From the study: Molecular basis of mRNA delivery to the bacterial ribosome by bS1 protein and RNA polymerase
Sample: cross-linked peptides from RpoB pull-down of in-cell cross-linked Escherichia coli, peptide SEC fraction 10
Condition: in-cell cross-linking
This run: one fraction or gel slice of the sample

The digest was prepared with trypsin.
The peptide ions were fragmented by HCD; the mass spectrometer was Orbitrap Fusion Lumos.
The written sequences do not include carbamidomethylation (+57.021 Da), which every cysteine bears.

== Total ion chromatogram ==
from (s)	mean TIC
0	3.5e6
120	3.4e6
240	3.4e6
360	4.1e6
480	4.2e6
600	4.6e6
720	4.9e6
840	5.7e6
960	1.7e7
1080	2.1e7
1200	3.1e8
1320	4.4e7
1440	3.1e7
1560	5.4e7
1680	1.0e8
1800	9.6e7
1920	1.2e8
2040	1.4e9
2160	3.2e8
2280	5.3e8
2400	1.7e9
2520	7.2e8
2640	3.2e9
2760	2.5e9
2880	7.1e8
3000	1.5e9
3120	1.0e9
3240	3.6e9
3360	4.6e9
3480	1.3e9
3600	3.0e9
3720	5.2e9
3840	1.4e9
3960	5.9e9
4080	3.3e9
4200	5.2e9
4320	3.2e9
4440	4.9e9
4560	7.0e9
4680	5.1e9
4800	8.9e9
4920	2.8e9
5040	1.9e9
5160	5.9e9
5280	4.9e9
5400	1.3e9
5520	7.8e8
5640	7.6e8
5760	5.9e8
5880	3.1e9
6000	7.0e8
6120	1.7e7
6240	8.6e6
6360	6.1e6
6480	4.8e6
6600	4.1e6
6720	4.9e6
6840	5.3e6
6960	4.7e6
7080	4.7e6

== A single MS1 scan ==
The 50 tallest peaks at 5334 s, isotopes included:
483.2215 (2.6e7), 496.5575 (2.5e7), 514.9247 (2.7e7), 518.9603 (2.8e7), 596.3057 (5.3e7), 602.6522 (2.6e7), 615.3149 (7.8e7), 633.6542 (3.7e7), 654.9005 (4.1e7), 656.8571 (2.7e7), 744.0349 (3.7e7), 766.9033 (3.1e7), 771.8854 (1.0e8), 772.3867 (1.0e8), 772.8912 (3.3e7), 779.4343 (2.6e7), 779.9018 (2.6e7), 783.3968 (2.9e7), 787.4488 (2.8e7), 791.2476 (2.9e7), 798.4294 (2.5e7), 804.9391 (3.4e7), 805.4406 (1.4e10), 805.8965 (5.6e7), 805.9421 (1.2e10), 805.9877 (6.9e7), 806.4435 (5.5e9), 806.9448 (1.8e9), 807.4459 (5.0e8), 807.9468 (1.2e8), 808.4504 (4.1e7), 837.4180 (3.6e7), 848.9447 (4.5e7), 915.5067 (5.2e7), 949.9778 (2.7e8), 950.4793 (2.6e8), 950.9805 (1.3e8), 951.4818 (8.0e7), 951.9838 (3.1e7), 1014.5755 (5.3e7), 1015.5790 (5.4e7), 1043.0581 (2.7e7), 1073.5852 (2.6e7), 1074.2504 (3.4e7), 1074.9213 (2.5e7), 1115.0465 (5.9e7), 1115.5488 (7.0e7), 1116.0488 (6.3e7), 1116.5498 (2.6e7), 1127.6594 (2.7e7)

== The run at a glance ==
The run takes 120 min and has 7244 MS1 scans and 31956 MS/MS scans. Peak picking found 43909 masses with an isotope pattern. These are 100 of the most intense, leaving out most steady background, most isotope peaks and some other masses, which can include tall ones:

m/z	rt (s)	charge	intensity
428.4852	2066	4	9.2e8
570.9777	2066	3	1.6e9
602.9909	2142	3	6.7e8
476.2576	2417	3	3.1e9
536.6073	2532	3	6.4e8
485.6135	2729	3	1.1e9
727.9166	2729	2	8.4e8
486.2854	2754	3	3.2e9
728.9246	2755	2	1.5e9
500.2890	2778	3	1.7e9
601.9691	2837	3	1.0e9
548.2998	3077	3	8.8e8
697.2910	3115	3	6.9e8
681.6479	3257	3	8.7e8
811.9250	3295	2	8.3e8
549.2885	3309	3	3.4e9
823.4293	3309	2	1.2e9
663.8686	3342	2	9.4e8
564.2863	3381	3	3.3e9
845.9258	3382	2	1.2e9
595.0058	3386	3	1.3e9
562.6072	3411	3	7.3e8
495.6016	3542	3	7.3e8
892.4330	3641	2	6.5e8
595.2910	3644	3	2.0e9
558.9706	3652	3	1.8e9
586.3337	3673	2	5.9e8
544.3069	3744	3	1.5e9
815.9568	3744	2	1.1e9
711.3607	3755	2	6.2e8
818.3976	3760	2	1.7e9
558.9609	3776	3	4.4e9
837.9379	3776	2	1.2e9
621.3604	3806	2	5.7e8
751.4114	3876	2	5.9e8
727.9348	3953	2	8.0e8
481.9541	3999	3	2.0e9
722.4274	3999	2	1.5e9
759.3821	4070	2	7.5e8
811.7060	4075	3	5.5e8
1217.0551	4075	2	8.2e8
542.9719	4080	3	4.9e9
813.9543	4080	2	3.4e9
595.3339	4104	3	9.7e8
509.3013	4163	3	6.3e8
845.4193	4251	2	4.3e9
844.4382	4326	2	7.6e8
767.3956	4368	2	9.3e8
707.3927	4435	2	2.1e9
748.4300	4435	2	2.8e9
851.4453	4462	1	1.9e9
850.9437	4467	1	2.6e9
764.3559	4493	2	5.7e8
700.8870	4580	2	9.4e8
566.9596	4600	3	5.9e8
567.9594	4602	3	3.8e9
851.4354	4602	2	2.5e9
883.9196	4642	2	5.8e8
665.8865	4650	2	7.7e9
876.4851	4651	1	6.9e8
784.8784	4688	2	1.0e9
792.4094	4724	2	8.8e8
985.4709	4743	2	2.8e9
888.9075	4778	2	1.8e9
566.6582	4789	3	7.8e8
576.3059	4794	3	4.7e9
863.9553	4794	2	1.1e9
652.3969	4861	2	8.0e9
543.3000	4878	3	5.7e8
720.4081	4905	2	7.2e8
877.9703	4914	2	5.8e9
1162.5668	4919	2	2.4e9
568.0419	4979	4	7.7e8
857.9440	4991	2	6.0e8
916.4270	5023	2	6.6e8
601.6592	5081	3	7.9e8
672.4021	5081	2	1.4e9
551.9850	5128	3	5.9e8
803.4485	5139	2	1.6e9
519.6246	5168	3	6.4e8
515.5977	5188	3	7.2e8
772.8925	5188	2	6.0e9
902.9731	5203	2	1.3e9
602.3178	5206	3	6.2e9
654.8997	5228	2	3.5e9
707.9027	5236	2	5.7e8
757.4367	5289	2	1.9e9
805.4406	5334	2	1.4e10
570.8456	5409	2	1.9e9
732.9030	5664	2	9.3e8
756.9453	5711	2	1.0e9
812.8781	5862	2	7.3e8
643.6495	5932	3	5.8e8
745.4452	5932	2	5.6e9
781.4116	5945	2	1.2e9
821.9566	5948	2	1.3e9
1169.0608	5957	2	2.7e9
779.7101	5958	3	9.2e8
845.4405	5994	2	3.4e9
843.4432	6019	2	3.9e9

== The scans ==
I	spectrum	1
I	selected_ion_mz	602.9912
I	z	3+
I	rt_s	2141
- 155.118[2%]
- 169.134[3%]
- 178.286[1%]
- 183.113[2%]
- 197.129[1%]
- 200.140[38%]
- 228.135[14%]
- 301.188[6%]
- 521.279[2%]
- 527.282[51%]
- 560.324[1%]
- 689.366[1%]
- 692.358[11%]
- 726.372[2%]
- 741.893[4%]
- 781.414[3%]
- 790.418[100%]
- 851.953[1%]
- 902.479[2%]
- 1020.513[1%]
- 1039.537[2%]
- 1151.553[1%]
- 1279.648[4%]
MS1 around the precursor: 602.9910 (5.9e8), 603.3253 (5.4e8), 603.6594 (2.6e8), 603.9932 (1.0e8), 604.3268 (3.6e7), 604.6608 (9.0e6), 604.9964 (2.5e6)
Best match: NIPVGSTVHNVEMKPGK, confident
Fragment assignments: 790.418 -> y_15++, 527.282 -> y_15+++, 200.140 -> a_2, 228.135 -> b_2, 692.358 -> y_13++, 301.188 -> y_3, 741.893 -> y_14++, 781.414 -> y_15-H2O++, 169.134 -> internal PV-CO, 1039.537 -> y_9, 902.479 -> y_8, 197.129 -> internal PV, 689.366 -> y_6, 560.324 -> y_5

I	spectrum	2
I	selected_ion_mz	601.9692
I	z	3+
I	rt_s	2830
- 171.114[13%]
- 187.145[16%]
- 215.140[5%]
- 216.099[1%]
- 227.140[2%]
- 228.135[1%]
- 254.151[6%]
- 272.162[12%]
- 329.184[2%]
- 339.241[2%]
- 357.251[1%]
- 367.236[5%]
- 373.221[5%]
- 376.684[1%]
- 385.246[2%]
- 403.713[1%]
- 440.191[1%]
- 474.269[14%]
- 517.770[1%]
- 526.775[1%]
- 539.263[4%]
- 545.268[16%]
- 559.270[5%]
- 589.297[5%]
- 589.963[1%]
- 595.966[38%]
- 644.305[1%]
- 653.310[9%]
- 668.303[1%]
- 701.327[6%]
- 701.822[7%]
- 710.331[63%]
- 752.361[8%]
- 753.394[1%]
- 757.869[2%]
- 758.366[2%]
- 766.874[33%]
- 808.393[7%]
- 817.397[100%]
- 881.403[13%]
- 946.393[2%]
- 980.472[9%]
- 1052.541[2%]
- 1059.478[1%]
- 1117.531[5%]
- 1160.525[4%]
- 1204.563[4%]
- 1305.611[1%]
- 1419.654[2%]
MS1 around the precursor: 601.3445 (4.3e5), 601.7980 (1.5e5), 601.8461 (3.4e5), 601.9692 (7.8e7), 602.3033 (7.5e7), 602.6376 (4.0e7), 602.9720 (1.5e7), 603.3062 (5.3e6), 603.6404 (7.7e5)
Best match: GITINTSHVEYDTPTR, confident
Fragment assignments: 817.397 -> y_14++, 710.331 -> y_12++, 595.966 -> prec-H2O+++, 766.874 -> y_13++, 545.268 -> y_14+++, 187.145 -> internal IT-CO, 474.269 -> y_4, 171.114 -> b_2, 881.403 -> y_7, 272.162 -> b_3, 653.310 -> y_11++, 980.472 -> y_8, 752.361 -> y_6, 701.822 -> y_12-NH3++, 808.393 -> y_14-H2O++, 701.327 -> y_12-H2O++, 254.151 -> b_3-H2O, 559.270 -> y_9++, 215.140 -> internal IT, 1117.531 -> y_9, 367.236 -> b_4-H2O, 373.221 -> y_3, 589.297 -> y_5, 1204.563 -> y_10, 758.366 -> y_13-NH3++, 757.869 -> y_13-H2O++, 1052.541 -> b_10, 1419.654 -> y_12, 385.246 -> b_4, 329.184 -> internal TIN, 526.775 -> b_10++, 440.191 -> internal NTSH, 1305.611 -> y_11, 357.251 -> a_4, 403.713 -> b_8-H2O++, 517.770 -> b_10-H2O++, 644.305 -> y_11-H2O++, 228.135 -> internal IN, 216.099 -> internal NT, 376.684 -> y_6++

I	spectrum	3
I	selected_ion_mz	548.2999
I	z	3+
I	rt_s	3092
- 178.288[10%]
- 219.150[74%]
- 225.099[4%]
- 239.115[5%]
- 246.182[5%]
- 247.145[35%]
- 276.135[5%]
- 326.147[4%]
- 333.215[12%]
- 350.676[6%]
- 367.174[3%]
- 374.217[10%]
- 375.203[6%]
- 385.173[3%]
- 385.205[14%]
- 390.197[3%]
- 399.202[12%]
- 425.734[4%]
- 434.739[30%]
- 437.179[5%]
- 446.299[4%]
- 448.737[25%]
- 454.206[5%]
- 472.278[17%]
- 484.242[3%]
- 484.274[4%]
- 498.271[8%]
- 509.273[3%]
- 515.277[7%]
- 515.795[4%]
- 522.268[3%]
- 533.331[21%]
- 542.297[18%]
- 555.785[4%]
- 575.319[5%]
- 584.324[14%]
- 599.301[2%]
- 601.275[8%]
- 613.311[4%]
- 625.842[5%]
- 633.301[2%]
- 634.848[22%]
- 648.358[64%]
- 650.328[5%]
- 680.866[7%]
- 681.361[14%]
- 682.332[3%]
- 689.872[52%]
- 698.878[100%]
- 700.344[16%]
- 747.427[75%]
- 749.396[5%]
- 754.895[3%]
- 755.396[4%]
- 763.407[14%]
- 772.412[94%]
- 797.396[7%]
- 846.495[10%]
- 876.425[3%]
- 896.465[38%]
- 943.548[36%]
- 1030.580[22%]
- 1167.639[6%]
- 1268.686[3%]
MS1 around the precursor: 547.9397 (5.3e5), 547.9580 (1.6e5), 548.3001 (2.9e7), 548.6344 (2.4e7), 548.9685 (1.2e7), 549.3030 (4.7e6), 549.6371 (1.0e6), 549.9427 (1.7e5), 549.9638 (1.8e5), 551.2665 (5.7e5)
Best match: VFQTHSPVVDSISVK, confident
Fragment assignments: 698.878 -> y_13++, 772.412 -> y_14++, 747.427 -> y_7, 219.150 -> a_2, 648.358 -> y_6, 689.872 -> y_13-H2O++, 896.465 -> b_8, 943.548 -> y_9, 247.145 -> b_2, 448.737 -> b_8++, 1030.580 -> y_10, 634.848 -> y_12++, 533.331 -> y_5, 542.297 -> prec-H2O+++, 472.278 -> y_9++, 700.344 -> b_6, 763.407 -> y_14-H2O++, 584.324 -> y_11++, 333.215 -> y_3, 399.202 -> b_7++, 374.217 -> y_7++, 846.495 -> y_8, 498.271 -> b_9++, 797.396 -> b_7, 515.277 -> y_14+++, 375.203 -> b_3, 350.676 -> b_6++, 1167.639 -> y_11, 625.842 -> y_12-H2O++, 239.115 -> internal TH, 454.206 -> internal QTHS, 246.182 -> y_2, 276.135 -> internal FQ, 575.319 -> y_11-H2O++, 446.299 -> y_4, 555.785 -> b_10++, 613.311 -> b_5, 225.099 -> internal HS, 326.147 -> internal THS, 515.795 -> y_10++, 1268.686 -> y_12, 682.332 -> b_6-H2O, 367.174 -> internal QTH, 390.197 -> b_7-H2O++, 599.301 -> b_11++

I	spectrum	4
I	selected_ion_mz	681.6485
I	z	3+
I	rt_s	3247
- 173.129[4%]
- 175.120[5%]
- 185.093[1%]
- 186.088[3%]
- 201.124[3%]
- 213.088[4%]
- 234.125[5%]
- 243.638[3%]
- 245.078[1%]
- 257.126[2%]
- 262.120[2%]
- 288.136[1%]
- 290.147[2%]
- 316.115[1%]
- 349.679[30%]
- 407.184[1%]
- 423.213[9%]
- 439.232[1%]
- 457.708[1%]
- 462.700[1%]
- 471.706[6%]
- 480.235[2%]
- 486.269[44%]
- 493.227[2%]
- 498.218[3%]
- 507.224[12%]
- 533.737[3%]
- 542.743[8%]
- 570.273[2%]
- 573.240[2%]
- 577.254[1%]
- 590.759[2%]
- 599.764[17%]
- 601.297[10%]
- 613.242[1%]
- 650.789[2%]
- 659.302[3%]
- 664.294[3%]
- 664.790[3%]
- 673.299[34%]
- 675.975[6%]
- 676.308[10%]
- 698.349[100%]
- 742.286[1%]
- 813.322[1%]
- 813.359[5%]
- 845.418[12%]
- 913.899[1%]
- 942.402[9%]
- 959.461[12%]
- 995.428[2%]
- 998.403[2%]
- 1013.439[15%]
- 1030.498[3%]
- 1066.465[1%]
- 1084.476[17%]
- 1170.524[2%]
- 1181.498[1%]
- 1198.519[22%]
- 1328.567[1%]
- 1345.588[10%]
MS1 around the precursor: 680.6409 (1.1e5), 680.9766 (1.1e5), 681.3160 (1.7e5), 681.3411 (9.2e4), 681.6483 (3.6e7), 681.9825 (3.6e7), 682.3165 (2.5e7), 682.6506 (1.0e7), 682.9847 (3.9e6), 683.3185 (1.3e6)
Best match: TVTHMQDEAANFPDPVDR, confident
Fragment assignments: 698.349 -> y_6, 486.269 -> y_4, 673.299 -> b_12++, 349.679 -> y_6++, 1198.519 -> b_11, 599.764 -> b_11++, 1084.476 -> b_10, 1013.439 -> b_9, 845.418 -> y_7, 959.461 -> y_8, 507.224 -> b_9++, 1345.588 -> b_12, 676.308 -> prec-NH3+++ 13C, 601.297 -> y_5, 942.402 -> b_8, 423.213 -> y_7++, 542.743 -> b_10++, 675.975 -> prec-NH3+++, 471.706 -> b_8++, 813.359 -> b_7, 175.120 -> y_1, 234.125 -> internal NF-CO, 213.088 -> internal PD, 173.129 -> a_2, 243.638 -> y_4++, 186.088 -> internal AN, 498.218 -> b_9-H2O++, 664.790 -> b_12-NH3++, 533.737 -> b_10-H2O++, 201.124 -> b_2, 664.294 -> b_12-H2O++, 1030.498 -> y_9, 262.120 -> internal NF, 570.273 -> b_5, 480.235 -> y_8++, 290.147 -> y_2, 257.126 -> internal AAN, 590.759 -> b_11-H2O++, 1170.524 -> a_11, 995.428 -> b_9-H2O, 439.232 -> b_4, 185.093 -> internal PD-CO, 245.078 -> internal DE, 316.115 -> internal DEA, 1066.465 -> b_10-H2O, 1181.498 -> b_11-NH3, 1328.567 -> b_12-NH3, 462.700 -> b_8-H2O++, 407.184 -> b_7++

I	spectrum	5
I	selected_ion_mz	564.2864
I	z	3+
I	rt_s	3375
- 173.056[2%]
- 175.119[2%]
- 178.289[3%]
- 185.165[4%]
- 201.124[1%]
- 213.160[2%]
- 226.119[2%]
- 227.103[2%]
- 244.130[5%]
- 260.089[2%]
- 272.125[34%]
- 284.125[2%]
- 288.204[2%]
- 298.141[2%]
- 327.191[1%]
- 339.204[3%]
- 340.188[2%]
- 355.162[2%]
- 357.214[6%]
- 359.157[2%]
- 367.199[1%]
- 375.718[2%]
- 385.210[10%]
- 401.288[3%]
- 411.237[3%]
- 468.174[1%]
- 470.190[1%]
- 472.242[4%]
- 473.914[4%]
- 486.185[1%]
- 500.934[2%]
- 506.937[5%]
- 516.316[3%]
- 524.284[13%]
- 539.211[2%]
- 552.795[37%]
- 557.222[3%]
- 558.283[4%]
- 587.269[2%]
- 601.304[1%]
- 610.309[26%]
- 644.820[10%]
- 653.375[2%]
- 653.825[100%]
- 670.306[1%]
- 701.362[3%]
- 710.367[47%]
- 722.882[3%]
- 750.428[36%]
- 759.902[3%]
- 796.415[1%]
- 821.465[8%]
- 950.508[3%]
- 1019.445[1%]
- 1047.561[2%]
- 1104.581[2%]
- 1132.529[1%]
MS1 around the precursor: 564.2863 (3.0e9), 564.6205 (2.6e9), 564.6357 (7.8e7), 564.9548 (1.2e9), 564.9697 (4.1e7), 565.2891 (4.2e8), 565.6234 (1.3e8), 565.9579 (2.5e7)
Best match: GDVISDGPEAPHDILR, confident
Fragment assignments: 653.825 -> y_12++, 710.367 -> y_13++, 552.795 -> y_10++, 750.428 -> y_6, 272.125 -> b_3, 610.309 -> y_11++, 524.284 -> y_9++, 385.210 -> b_4, 644.820 -> y_12-H2O++, 821.465 -> y_7, 357.214 -> a_4, 506.937 -> y_14+++, 244.130 -> a_3, 473.914 -> y_13+++, 185.165 -> internal VI-CO, 472.242 -> b_5, 558.283 -> prec-H2O+++, 701.362 -> y_13-H2O++, 411.237 -> y_7++, 759.902 -> y_14++, 950.508 -> y_8, 516.316 -> y_4, 401.288 -> y_3, 298.141 -> internal PEA, 1047.561 -> y_9, 175.119 -> y_1, 375.718 -> y_6++, 653.375 -> y_5, 1104.581 -> y_10, 213.160 -> internal VI, 173.056 -> b_2, 284.125 -> internal GPE, 355.162 -> internal GPEA, 227.103 -> internal PE, 587.269 -> b_6, 260.089 -> internal SDG, 288.204 -> y_2, 201.124 -> internal IS, 601.304 -> y_11-H2O++, 327.191 -> y_5++, 367.199 -> b_4-H2O

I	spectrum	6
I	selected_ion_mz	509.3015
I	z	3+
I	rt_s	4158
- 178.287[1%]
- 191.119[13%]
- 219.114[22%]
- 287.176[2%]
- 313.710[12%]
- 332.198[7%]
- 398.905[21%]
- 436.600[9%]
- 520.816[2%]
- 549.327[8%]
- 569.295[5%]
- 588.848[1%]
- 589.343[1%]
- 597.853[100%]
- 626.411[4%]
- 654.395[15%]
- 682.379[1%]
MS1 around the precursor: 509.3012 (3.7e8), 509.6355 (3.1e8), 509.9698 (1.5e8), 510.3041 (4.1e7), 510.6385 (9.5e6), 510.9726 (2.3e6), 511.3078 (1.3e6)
Best match: AFLPGSLVDVRPVR, probable
Fragment assignments: 597.853 -> y_11++, 219.114 -> b_2, 398.905 -> y_11+++, 654.395 -> y_12++, 191.119 -> a_2, 313.710 -> y_5++, 436.600 -> y_12+++, 549.327 -> y_10++, 332.198 -> b_3, 569.295 -> internal PGSLVD, 626.411 -> y_5, 520.816 -> y_9++, 589.343 -> y_11-NH3++, 588.848 -> y_11-H2O++

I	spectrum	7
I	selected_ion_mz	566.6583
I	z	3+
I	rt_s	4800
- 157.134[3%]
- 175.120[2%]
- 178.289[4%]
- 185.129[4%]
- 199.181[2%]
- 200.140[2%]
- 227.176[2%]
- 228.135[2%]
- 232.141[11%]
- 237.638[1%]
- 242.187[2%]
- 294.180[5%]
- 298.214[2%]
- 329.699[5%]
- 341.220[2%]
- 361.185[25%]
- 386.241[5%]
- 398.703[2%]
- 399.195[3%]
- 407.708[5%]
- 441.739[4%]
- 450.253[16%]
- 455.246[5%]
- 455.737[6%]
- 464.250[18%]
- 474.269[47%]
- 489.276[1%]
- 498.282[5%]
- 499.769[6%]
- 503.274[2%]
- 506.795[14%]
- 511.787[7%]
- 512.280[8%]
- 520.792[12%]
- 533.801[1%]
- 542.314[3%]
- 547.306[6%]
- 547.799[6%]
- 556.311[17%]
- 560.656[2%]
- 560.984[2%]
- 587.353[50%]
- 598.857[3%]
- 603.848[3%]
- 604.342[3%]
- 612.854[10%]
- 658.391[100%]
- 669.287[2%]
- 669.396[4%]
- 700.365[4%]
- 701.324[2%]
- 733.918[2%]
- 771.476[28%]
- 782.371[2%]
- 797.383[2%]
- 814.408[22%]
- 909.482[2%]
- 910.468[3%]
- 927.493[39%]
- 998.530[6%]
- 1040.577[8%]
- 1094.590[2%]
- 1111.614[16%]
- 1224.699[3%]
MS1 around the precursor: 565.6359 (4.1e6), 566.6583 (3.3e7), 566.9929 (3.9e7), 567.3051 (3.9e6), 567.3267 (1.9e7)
Best match: LKGNTGENLLALLEGR, confident
Fragment assignments: 658.391 -> y_6, 587.353 -> y_5, 474.269 -> y_4, 927.493 -> b_9, 771.476 -> y_7, 361.185 -> y_3, 814.408 -> b_8, 464.250 -> b_9++, 556.311 -> b_11++, 1111.614 -> b_11, 520.792 -> b_10++, 232.141 -> y_2, 612.854 -> b_12++, 512.280 -> b_10-NH3++, 1040.577 -> b_10, 511.787 -> b_10-H2O++, 547.306 -> b_11-H2O++, 455.737 -> b_9-NH3++, 547.799 -> b_11-NH3++, 386.241 -> y_7++, 294.180 -> y_5++, 455.246 -> b_9-H2O++, 329.699 -> y_6++, 407.708 -> b_8++, 700.365 -> b_7, 669.396 -> b_13++, 185.129 -> internal LA, 1224.699 -> b_12, 603.848 -> b_12-H2O++, 604.342 -> b_12-NH3++, 910.468 -> b_9-NH3, 157.134 -> internal LA-CO, 399.195 -> b_8-NH3++, 797.383 -> b_8-NH3, 242.187 -> b_2, 227.176 -> internal LL, 560.984 -> prec-NH3+++, 909.482 -> b_9-H2O, 398.703 -> b_8-H2O++, 298.214 -> internal LLA, 1094.590 -> b_11-NH3, 199.181 -> internal LL-CO, 200.140 -> internal NL-CO, 560.656 -> prec-H2O+++, 228.135 -> internal NL, 341.220 -> internal NLL, 175.120 -> y_1, 733.918 -> b_14++, 237.638 -> y_4++

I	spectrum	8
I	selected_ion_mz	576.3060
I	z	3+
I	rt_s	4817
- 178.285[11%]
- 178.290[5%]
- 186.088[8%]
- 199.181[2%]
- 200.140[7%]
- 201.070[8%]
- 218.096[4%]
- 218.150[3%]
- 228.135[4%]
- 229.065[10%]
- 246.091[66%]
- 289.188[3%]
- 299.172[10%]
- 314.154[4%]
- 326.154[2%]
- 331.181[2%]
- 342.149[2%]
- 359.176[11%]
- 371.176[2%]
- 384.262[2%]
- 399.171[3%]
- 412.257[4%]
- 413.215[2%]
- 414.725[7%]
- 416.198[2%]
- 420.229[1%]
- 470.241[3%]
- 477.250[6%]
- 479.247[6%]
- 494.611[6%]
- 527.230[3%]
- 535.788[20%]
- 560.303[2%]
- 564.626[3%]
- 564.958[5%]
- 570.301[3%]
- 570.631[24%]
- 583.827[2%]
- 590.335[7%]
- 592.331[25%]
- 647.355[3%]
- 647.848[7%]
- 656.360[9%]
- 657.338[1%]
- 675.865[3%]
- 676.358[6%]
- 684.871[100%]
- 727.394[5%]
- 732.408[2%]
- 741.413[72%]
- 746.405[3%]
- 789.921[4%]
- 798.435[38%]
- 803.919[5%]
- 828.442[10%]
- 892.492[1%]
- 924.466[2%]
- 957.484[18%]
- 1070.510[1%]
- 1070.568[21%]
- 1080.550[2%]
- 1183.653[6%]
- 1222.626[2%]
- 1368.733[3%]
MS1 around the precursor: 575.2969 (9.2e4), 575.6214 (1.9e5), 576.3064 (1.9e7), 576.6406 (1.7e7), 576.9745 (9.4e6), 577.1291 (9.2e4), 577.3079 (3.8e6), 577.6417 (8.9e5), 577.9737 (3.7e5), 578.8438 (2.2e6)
Best match: MNIGQILETHLGMAAK, confident
Fragment assignments: 684.871 -> y_13++, 741.413 -> y_14++, 246.091 -> b_2, 798.435 -> y_15++, 592.331 -> y_11++, 570.631 -> prec-NH3+++, 1070.568 -> y_10, 535.788 -> y_10++, 957.484 -> y_9, 359.176 -> b_3, 828.442 -> y_8, 299.172 -> internal IGQ, 229.065 -> b_2-NH3, 656.360 -> y_12++, 186.088 -> internal GQ, 647.848 -> y_12-NH3++, 414.725 -> y_8++, 590.335 -> y_6, 200.140 -> y_2-H2O, 479.247 -> y_9++, 1183.653 -> y_11, 494.611 -> y_14+++, 676.358 -> y_13-NH3++, 477.250 -> y_5, 727.394 -> y_7, 789.921 -> y_15-NH3++, 228.135 -> internal NI, 218.096 -> a_2, 412.257 -> internal IGQI, 647.355 -> y_12-H2O++, 570.301 -> prec-H2O+++, 289.188 -> y_3, 470.241 -> y_9-H2O++, 675.865 -> y_13-H2O++, 1368.733 -> y_13, 218.150 -> y_2, 527.230 -> b_5-NH3, 399.171 -> b_4-NH3, 331.181 -> a_3, 732.408 -> y_14-H2O++, 416.198 -> b_4, 342.149 -> b_3-NH3, 413.215 -> internal NIGQ, 657.338 -> b_6, 420.229 -> y_4

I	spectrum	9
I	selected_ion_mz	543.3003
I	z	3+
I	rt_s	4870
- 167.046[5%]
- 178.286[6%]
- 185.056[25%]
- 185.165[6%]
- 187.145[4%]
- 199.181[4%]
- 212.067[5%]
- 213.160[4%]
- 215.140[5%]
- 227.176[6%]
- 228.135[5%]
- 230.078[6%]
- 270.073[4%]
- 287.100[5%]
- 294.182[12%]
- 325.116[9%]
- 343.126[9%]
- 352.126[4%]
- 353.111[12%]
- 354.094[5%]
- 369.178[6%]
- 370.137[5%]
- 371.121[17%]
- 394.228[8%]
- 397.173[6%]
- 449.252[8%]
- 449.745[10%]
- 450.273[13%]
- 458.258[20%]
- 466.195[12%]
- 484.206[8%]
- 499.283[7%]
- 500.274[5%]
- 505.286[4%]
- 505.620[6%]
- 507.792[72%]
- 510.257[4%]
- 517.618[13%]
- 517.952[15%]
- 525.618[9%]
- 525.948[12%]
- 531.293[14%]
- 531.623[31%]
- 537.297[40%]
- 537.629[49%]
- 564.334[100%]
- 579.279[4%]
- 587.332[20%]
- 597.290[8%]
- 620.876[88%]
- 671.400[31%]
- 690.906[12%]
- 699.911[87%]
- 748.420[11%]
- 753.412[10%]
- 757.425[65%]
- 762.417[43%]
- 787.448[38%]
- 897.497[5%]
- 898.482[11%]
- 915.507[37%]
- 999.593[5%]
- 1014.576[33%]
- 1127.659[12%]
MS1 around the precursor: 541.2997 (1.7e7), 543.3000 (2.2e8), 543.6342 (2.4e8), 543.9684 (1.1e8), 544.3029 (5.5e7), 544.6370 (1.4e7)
Best match: KFAFFSIGVQGADIK, unlikely; alternatively LMVIGNPHYNSILR at M+1, unlikely
The evidence is split between these peptides.
Fragment assignments under the best match: 537.629 -> prec-NH3+++, 537.297 -> prec-H2O+++, 898.482 -> b_8, 449.745 -> b_8++, 499.283 -> b_9++

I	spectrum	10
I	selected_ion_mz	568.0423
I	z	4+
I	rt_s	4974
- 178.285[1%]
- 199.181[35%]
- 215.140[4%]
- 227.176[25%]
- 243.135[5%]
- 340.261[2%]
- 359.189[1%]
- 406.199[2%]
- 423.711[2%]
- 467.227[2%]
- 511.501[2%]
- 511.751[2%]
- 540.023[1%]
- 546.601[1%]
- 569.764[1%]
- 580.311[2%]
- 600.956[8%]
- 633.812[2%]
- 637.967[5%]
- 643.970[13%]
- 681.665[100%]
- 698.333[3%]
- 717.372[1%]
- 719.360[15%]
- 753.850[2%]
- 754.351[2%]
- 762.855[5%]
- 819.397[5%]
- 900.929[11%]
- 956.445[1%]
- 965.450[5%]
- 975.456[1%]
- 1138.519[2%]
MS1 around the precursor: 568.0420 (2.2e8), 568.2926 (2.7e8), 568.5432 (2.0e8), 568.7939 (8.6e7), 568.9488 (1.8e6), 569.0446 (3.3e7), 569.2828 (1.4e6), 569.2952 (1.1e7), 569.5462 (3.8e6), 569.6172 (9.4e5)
Best match: LLLEYLEEKYEEHLYER, confident
Fragment assignments: 681.665 -> y_15+++, 199.181 -> a_2, 227.176 -> b_2, 719.360 -> y_16+++, 643.970 -> y_14+++, 900.929 -> y_13++, 600.956 -> y_13+++, 243.135 -> internal LE, 819.397 -> y_12++, 965.450 -> y_14++, 762.855 -> y_11++, 215.140 -> internal LE-CO, 698.333 -> y_10++, 406.199 -> internal LEY, 580.311 -> y_4, 467.227 -> y_3, 511.751 -> y_15++++ 13C, 1138.519 -> y_8, 511.501 -> y_15++++, 754.351 -> y_11-H2O++ 13C, 753.850 -> y_11-H2O++, 340.261 -> b_3, 633.812 -> y_9++, 423.711 -> y_6++, 546.601 -> y_12+++, 956.445 -> y_14-H2O++, 569.764 -> y_8++, 717.372 -> y_5, 975.456 -> y_7, 359.189 -> y_5++

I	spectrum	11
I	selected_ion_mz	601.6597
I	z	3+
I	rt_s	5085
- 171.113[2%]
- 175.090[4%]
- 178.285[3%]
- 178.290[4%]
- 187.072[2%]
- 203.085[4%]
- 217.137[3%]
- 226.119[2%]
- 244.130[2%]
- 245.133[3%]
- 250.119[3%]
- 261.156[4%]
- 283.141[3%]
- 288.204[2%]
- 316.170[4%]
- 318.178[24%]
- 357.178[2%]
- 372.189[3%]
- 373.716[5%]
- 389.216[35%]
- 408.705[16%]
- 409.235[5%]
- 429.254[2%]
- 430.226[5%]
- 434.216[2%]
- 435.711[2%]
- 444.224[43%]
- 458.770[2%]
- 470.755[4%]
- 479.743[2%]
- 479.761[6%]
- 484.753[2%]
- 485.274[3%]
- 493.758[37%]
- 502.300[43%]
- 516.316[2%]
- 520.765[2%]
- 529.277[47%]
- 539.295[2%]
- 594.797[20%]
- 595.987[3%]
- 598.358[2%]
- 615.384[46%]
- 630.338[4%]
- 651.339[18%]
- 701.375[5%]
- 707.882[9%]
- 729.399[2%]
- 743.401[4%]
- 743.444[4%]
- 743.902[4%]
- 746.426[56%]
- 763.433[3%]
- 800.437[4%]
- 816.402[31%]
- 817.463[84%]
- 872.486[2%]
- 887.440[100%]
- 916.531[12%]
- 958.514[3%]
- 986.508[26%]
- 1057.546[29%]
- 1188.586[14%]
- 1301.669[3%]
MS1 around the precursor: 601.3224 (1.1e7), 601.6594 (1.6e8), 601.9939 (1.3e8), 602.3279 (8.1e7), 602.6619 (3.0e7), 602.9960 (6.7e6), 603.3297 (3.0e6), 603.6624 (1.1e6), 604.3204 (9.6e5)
Best match: NYRPVADAVAMLLAGNK, confident
Fragment assignments: 887.440 -> b_8, 817.463 -> y_8, 746.426 -> y_7, 529.277 -> b_10++, 615.384 -> y_6, 444.224 -> b_8++, 502.300 -> y_5, 493.758 -> b_9++, 389.216 -> y_4, 816.402 -> b_7, 1057.546 -> b_10, 986.508 -> b_9, 318.178 -> y_3, 594.797 -> b_11++, 651.339 -> b_12++, 408.705 -> b_7++, 1188.586 -> b_11, 916.531 -> y_9, 707.882 -> b_13++, 701.375 -> b_6, 373.716 -> y_7++, 409.235 -> y_8++, 743.902 -> b_14++ 13C, 630.338 -> b_5, 261.156 -> y_2, 316.170 -> internal AML, 743.401 -> b_14++, 203.085 -> internal AM, 175.090 -> internal AM-CO, 800.437 -> y_8-NH3, 250.119 -> a_2, 958.514 -> a_9, 1301.669 -> b_12, 217.137 -> internal ML-CO, 245.133 -> internal ML, 763.433 -> y_15++, 595.987 -> prec-NH3+++, 372.189 -> y_4-NH3, 485.274 -> y_5-NH3, 434.216 -> b_3, 435.711 -> b_8-NH3++, 171.113 -> internal VA, 429.254 -> internal AMLL, 357.178 -> internal VADA, 458.770 -> y_9++, 729.399 -> y_7-NH3, 484.753 -> b_9-H2O++, 520.765 -> b_10-NH3++, 187.072 -> internal AD, 598.358 -> y_6-NH3, 244.130 -> y_2-NH3

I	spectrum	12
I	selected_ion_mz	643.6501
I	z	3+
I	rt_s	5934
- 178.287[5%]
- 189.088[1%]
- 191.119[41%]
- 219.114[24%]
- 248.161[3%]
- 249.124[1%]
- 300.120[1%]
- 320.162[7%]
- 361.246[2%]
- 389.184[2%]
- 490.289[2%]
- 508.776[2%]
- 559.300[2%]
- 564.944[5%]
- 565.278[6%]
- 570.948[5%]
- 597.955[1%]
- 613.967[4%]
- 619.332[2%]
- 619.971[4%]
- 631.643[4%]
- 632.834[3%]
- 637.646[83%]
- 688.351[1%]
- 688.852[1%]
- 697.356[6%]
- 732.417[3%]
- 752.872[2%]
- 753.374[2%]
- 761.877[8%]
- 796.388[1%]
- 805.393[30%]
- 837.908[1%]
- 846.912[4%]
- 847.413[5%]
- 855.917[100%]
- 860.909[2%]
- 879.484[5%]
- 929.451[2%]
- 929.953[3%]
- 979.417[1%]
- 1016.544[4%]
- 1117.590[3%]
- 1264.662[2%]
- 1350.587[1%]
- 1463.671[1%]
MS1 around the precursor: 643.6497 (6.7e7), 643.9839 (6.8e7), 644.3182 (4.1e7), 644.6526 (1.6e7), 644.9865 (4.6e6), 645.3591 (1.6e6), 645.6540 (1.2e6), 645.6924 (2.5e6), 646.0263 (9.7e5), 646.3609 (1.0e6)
Best match: AFTSEEFTHFLEELTK, confident
Fragment assignments: 855.917 -> y_14++, 637.646 -> prec-H2O+++, 191.119 -> a_2, 805.393 -> y_13++, 219.114 -> b_2, 761.877 -> y_12++, 320.162 -> b_3, 697.356 -> y_11++, 570.948 -> y_14+++, 879.484 -> y_7, 847.413 -> y_14-H2O++ 13C, 619.971 -> y_15+++, 1016.544 -> y_8, 846.912 -> y_14-H2O++, 732.417 -> y_6, 929.953 -> y_15++ 13C, 632.834 -> y_10++, 1117.590 -> y_9, 248.161 -> y_2, 619.332 -> y_5, 490.289 -> y_4, 929.451 -> y_15++, 1264.662 -> y_10, 753.374 -> y_12-H2O++ 13C, 752.872 -> y_12-H2O++, 389.184 -> b_4-H2O, 361.246 -> y_3, 559.300 -> y_9++, 508.776 -> y_8++, 796.388 -> y_13-H2O++, 249.124 -> internal FT, 688.852 -> y_11-H2O++ 13C, 688.351 -> y_11-H2O++, 189.088 -> internal TS

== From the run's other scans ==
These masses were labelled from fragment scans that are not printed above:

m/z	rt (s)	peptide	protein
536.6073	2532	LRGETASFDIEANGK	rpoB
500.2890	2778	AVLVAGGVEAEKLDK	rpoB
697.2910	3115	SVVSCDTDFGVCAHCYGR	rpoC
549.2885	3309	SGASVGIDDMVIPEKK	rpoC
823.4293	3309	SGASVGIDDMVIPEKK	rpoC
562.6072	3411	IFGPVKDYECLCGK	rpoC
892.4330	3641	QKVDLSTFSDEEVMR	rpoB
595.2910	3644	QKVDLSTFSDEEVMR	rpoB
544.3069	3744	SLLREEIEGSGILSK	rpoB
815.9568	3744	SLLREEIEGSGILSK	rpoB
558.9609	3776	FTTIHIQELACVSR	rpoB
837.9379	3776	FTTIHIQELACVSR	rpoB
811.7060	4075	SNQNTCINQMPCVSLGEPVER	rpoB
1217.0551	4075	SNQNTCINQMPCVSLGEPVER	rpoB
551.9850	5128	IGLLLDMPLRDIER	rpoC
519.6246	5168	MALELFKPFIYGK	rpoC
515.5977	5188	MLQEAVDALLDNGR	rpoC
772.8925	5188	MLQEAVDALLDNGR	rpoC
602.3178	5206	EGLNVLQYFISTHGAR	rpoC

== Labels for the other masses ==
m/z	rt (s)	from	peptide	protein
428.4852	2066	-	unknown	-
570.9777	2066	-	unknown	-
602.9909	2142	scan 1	NIPVGSTVHNVEMKPGK	rplB
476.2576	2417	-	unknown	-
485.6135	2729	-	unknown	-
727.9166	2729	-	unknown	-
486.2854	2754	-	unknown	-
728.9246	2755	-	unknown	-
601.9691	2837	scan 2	GITINTSHVEYDTPTR	tufA
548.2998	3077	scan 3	VFQTHSPVVDSISVK	rplS
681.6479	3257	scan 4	TVTHMQDEAANFPDPVDR	dksA
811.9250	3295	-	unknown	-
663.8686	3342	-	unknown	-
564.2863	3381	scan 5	GDVISDGPEAPHDILR	rpoC
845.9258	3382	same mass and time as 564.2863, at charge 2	GDVISDGPEAPHDILR	rpoC
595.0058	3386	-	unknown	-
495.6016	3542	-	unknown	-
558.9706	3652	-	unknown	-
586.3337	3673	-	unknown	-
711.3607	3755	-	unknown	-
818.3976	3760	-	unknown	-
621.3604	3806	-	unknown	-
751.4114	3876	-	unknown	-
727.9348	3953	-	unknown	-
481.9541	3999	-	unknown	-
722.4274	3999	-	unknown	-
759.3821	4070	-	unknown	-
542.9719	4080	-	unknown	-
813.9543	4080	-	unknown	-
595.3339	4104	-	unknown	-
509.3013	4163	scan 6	AFLPGSLVDVRPVR	rpsA
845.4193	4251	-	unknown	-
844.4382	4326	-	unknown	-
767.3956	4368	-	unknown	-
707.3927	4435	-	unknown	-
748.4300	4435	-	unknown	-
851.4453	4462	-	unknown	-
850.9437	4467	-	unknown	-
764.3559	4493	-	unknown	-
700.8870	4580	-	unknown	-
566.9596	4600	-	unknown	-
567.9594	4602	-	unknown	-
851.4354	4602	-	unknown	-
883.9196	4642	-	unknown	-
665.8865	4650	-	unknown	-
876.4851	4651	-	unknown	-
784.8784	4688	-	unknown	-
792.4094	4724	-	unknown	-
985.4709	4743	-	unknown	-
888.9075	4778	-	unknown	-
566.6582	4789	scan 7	LKGNTGENLLALLEGR	rpsD
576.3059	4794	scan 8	MNIGQILETHLGMAAK	rpoB
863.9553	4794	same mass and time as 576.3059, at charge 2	MNIGQILETHLGMAAK	rpoB
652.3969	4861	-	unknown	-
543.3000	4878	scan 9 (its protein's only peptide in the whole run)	KFAFFSIGVQGADIK (only a guess)	yegL, if the peptide is right (rests on one peptide)
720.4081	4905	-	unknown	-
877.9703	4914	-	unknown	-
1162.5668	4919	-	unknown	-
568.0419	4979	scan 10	LLLEYLEEKYEEHLYER	Glutathione S-transferase class-mu 26 kDa isozyme (P08515)
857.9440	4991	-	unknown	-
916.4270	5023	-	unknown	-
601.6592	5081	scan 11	NYRPVADAVAMLLAGNK	rapA
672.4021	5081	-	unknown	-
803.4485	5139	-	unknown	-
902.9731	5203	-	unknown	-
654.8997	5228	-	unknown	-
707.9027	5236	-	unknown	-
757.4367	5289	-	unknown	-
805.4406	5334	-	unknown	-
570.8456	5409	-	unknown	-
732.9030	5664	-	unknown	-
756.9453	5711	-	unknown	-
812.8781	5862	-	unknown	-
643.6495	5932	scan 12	AFTSEEFTHFLEELTK	eno
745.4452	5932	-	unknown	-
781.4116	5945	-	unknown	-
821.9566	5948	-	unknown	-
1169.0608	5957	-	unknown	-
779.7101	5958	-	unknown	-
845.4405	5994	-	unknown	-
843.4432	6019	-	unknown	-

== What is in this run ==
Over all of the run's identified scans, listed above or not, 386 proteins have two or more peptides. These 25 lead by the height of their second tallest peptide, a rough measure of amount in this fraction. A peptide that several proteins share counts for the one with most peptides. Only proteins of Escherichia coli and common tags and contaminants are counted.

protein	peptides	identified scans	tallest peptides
DNA-directed RNA polymerase subunit beta' (rpoC, P0A8T8)	65	2403	6.2e9 5.2e9 3.4e9
DNA-directed RNA polymerase subunit beta (rpoB, P0A8V4)	66	2242	4.7e9 4.4e9 2.0e9
Elongation factor Tu (tufA, P0A6N3)	16	451	1.0e9 5.2e8 1.0e8
RNA polymerase-associated protein RapA (rapA, P60241)	20	255	7.9e8 4.1e8 3.1e8
Large ribosomal subunit protein uL5 (rplE, P62401)	5	121	4.4e8 3.6e8 6.1e7
Stringent starvation protein A (sspA, P0ACA5)	13	198	5.3e8 3.2e8 1.5e7
Formate acetyltransferase 1 (pflB, P09373)	14	196	4.9e8 2.6e8 1.9e8
Small ribosomal subunit protein uS7 (rpsG, P66607)	10	96	4.4e8 1.9e8 1.4e8
Large ribosomal subunit protein bL19 (rplS, P0A7K8)	5	62	8.8e8 1.7e8 3.6e6
Large ribosomal subunit protein uL24 (rplX, P60625)	4	147	1.9e8 1.5e8 1.8e7
Transcription termination factor Rho (rho, P0AG32)	7	74	1.9e8 1.4e8 6.0e7
RNA polymerase-binding transcription factor DksA (dksA, P0ABS3)	4	281	8.7e8 1.3e8 8.0e7
RNA polymerase sigma factor RpoD (rpoD, P00579)	6	75	1.6e8 1.3e8 1.2e8
Small ribosomal subunit protein uS3 (rpsC, P0A7V5)	4	35	1.6e8 1.3e8 4.3e6
DNA-directed RNA polymerase subunit alpha (rpoA, P0A7Z6)	13	309	1.2e8 1.1e8 3.6e7
Enolase (eno, P0A6Q1)	5	65	5.8e8 1.1e8 9.0e7
Tryptophanase (tnaA, Q8XB34)	9	114	1.1e8 1.0e8 4.7e7
DNA-directed RNA polymerase subunit omega (rpoZ, P0A802)	6	169	5.2e8 9.7e7 2.4e7
Small ribosomal subunit protein bS1 (rpsA, P0AG69)	12	143	6.3e8 9.3e7 3.8e7
Large ribosomal subunit protein uL29 (rpmC, P0A7M8)	3	75	3.7e8 9.1e7 7.1e6
Small ribosomal subunit protein uS10 (rpsJ, P0A7R7)	3	34	1.3e8 8.9e7 4.8e7
Glutamate decarboxylase beta (gadB, P69911) (or a close relative)	9	72	1.1e8 7.5e7 5.7e7
Translation initiation factor IF-2 (infB, P0A706)	12	115	9.1e7 7.2e7 4.3e7
Large ribosomal subunit protein uL14 (rplN, P0ADY5)	2	53	1.3e8 7.1e7
DNA gyrase subunit A (gyrA, P0AES4)	8	80	1.8e8 6.8e7 3.9e7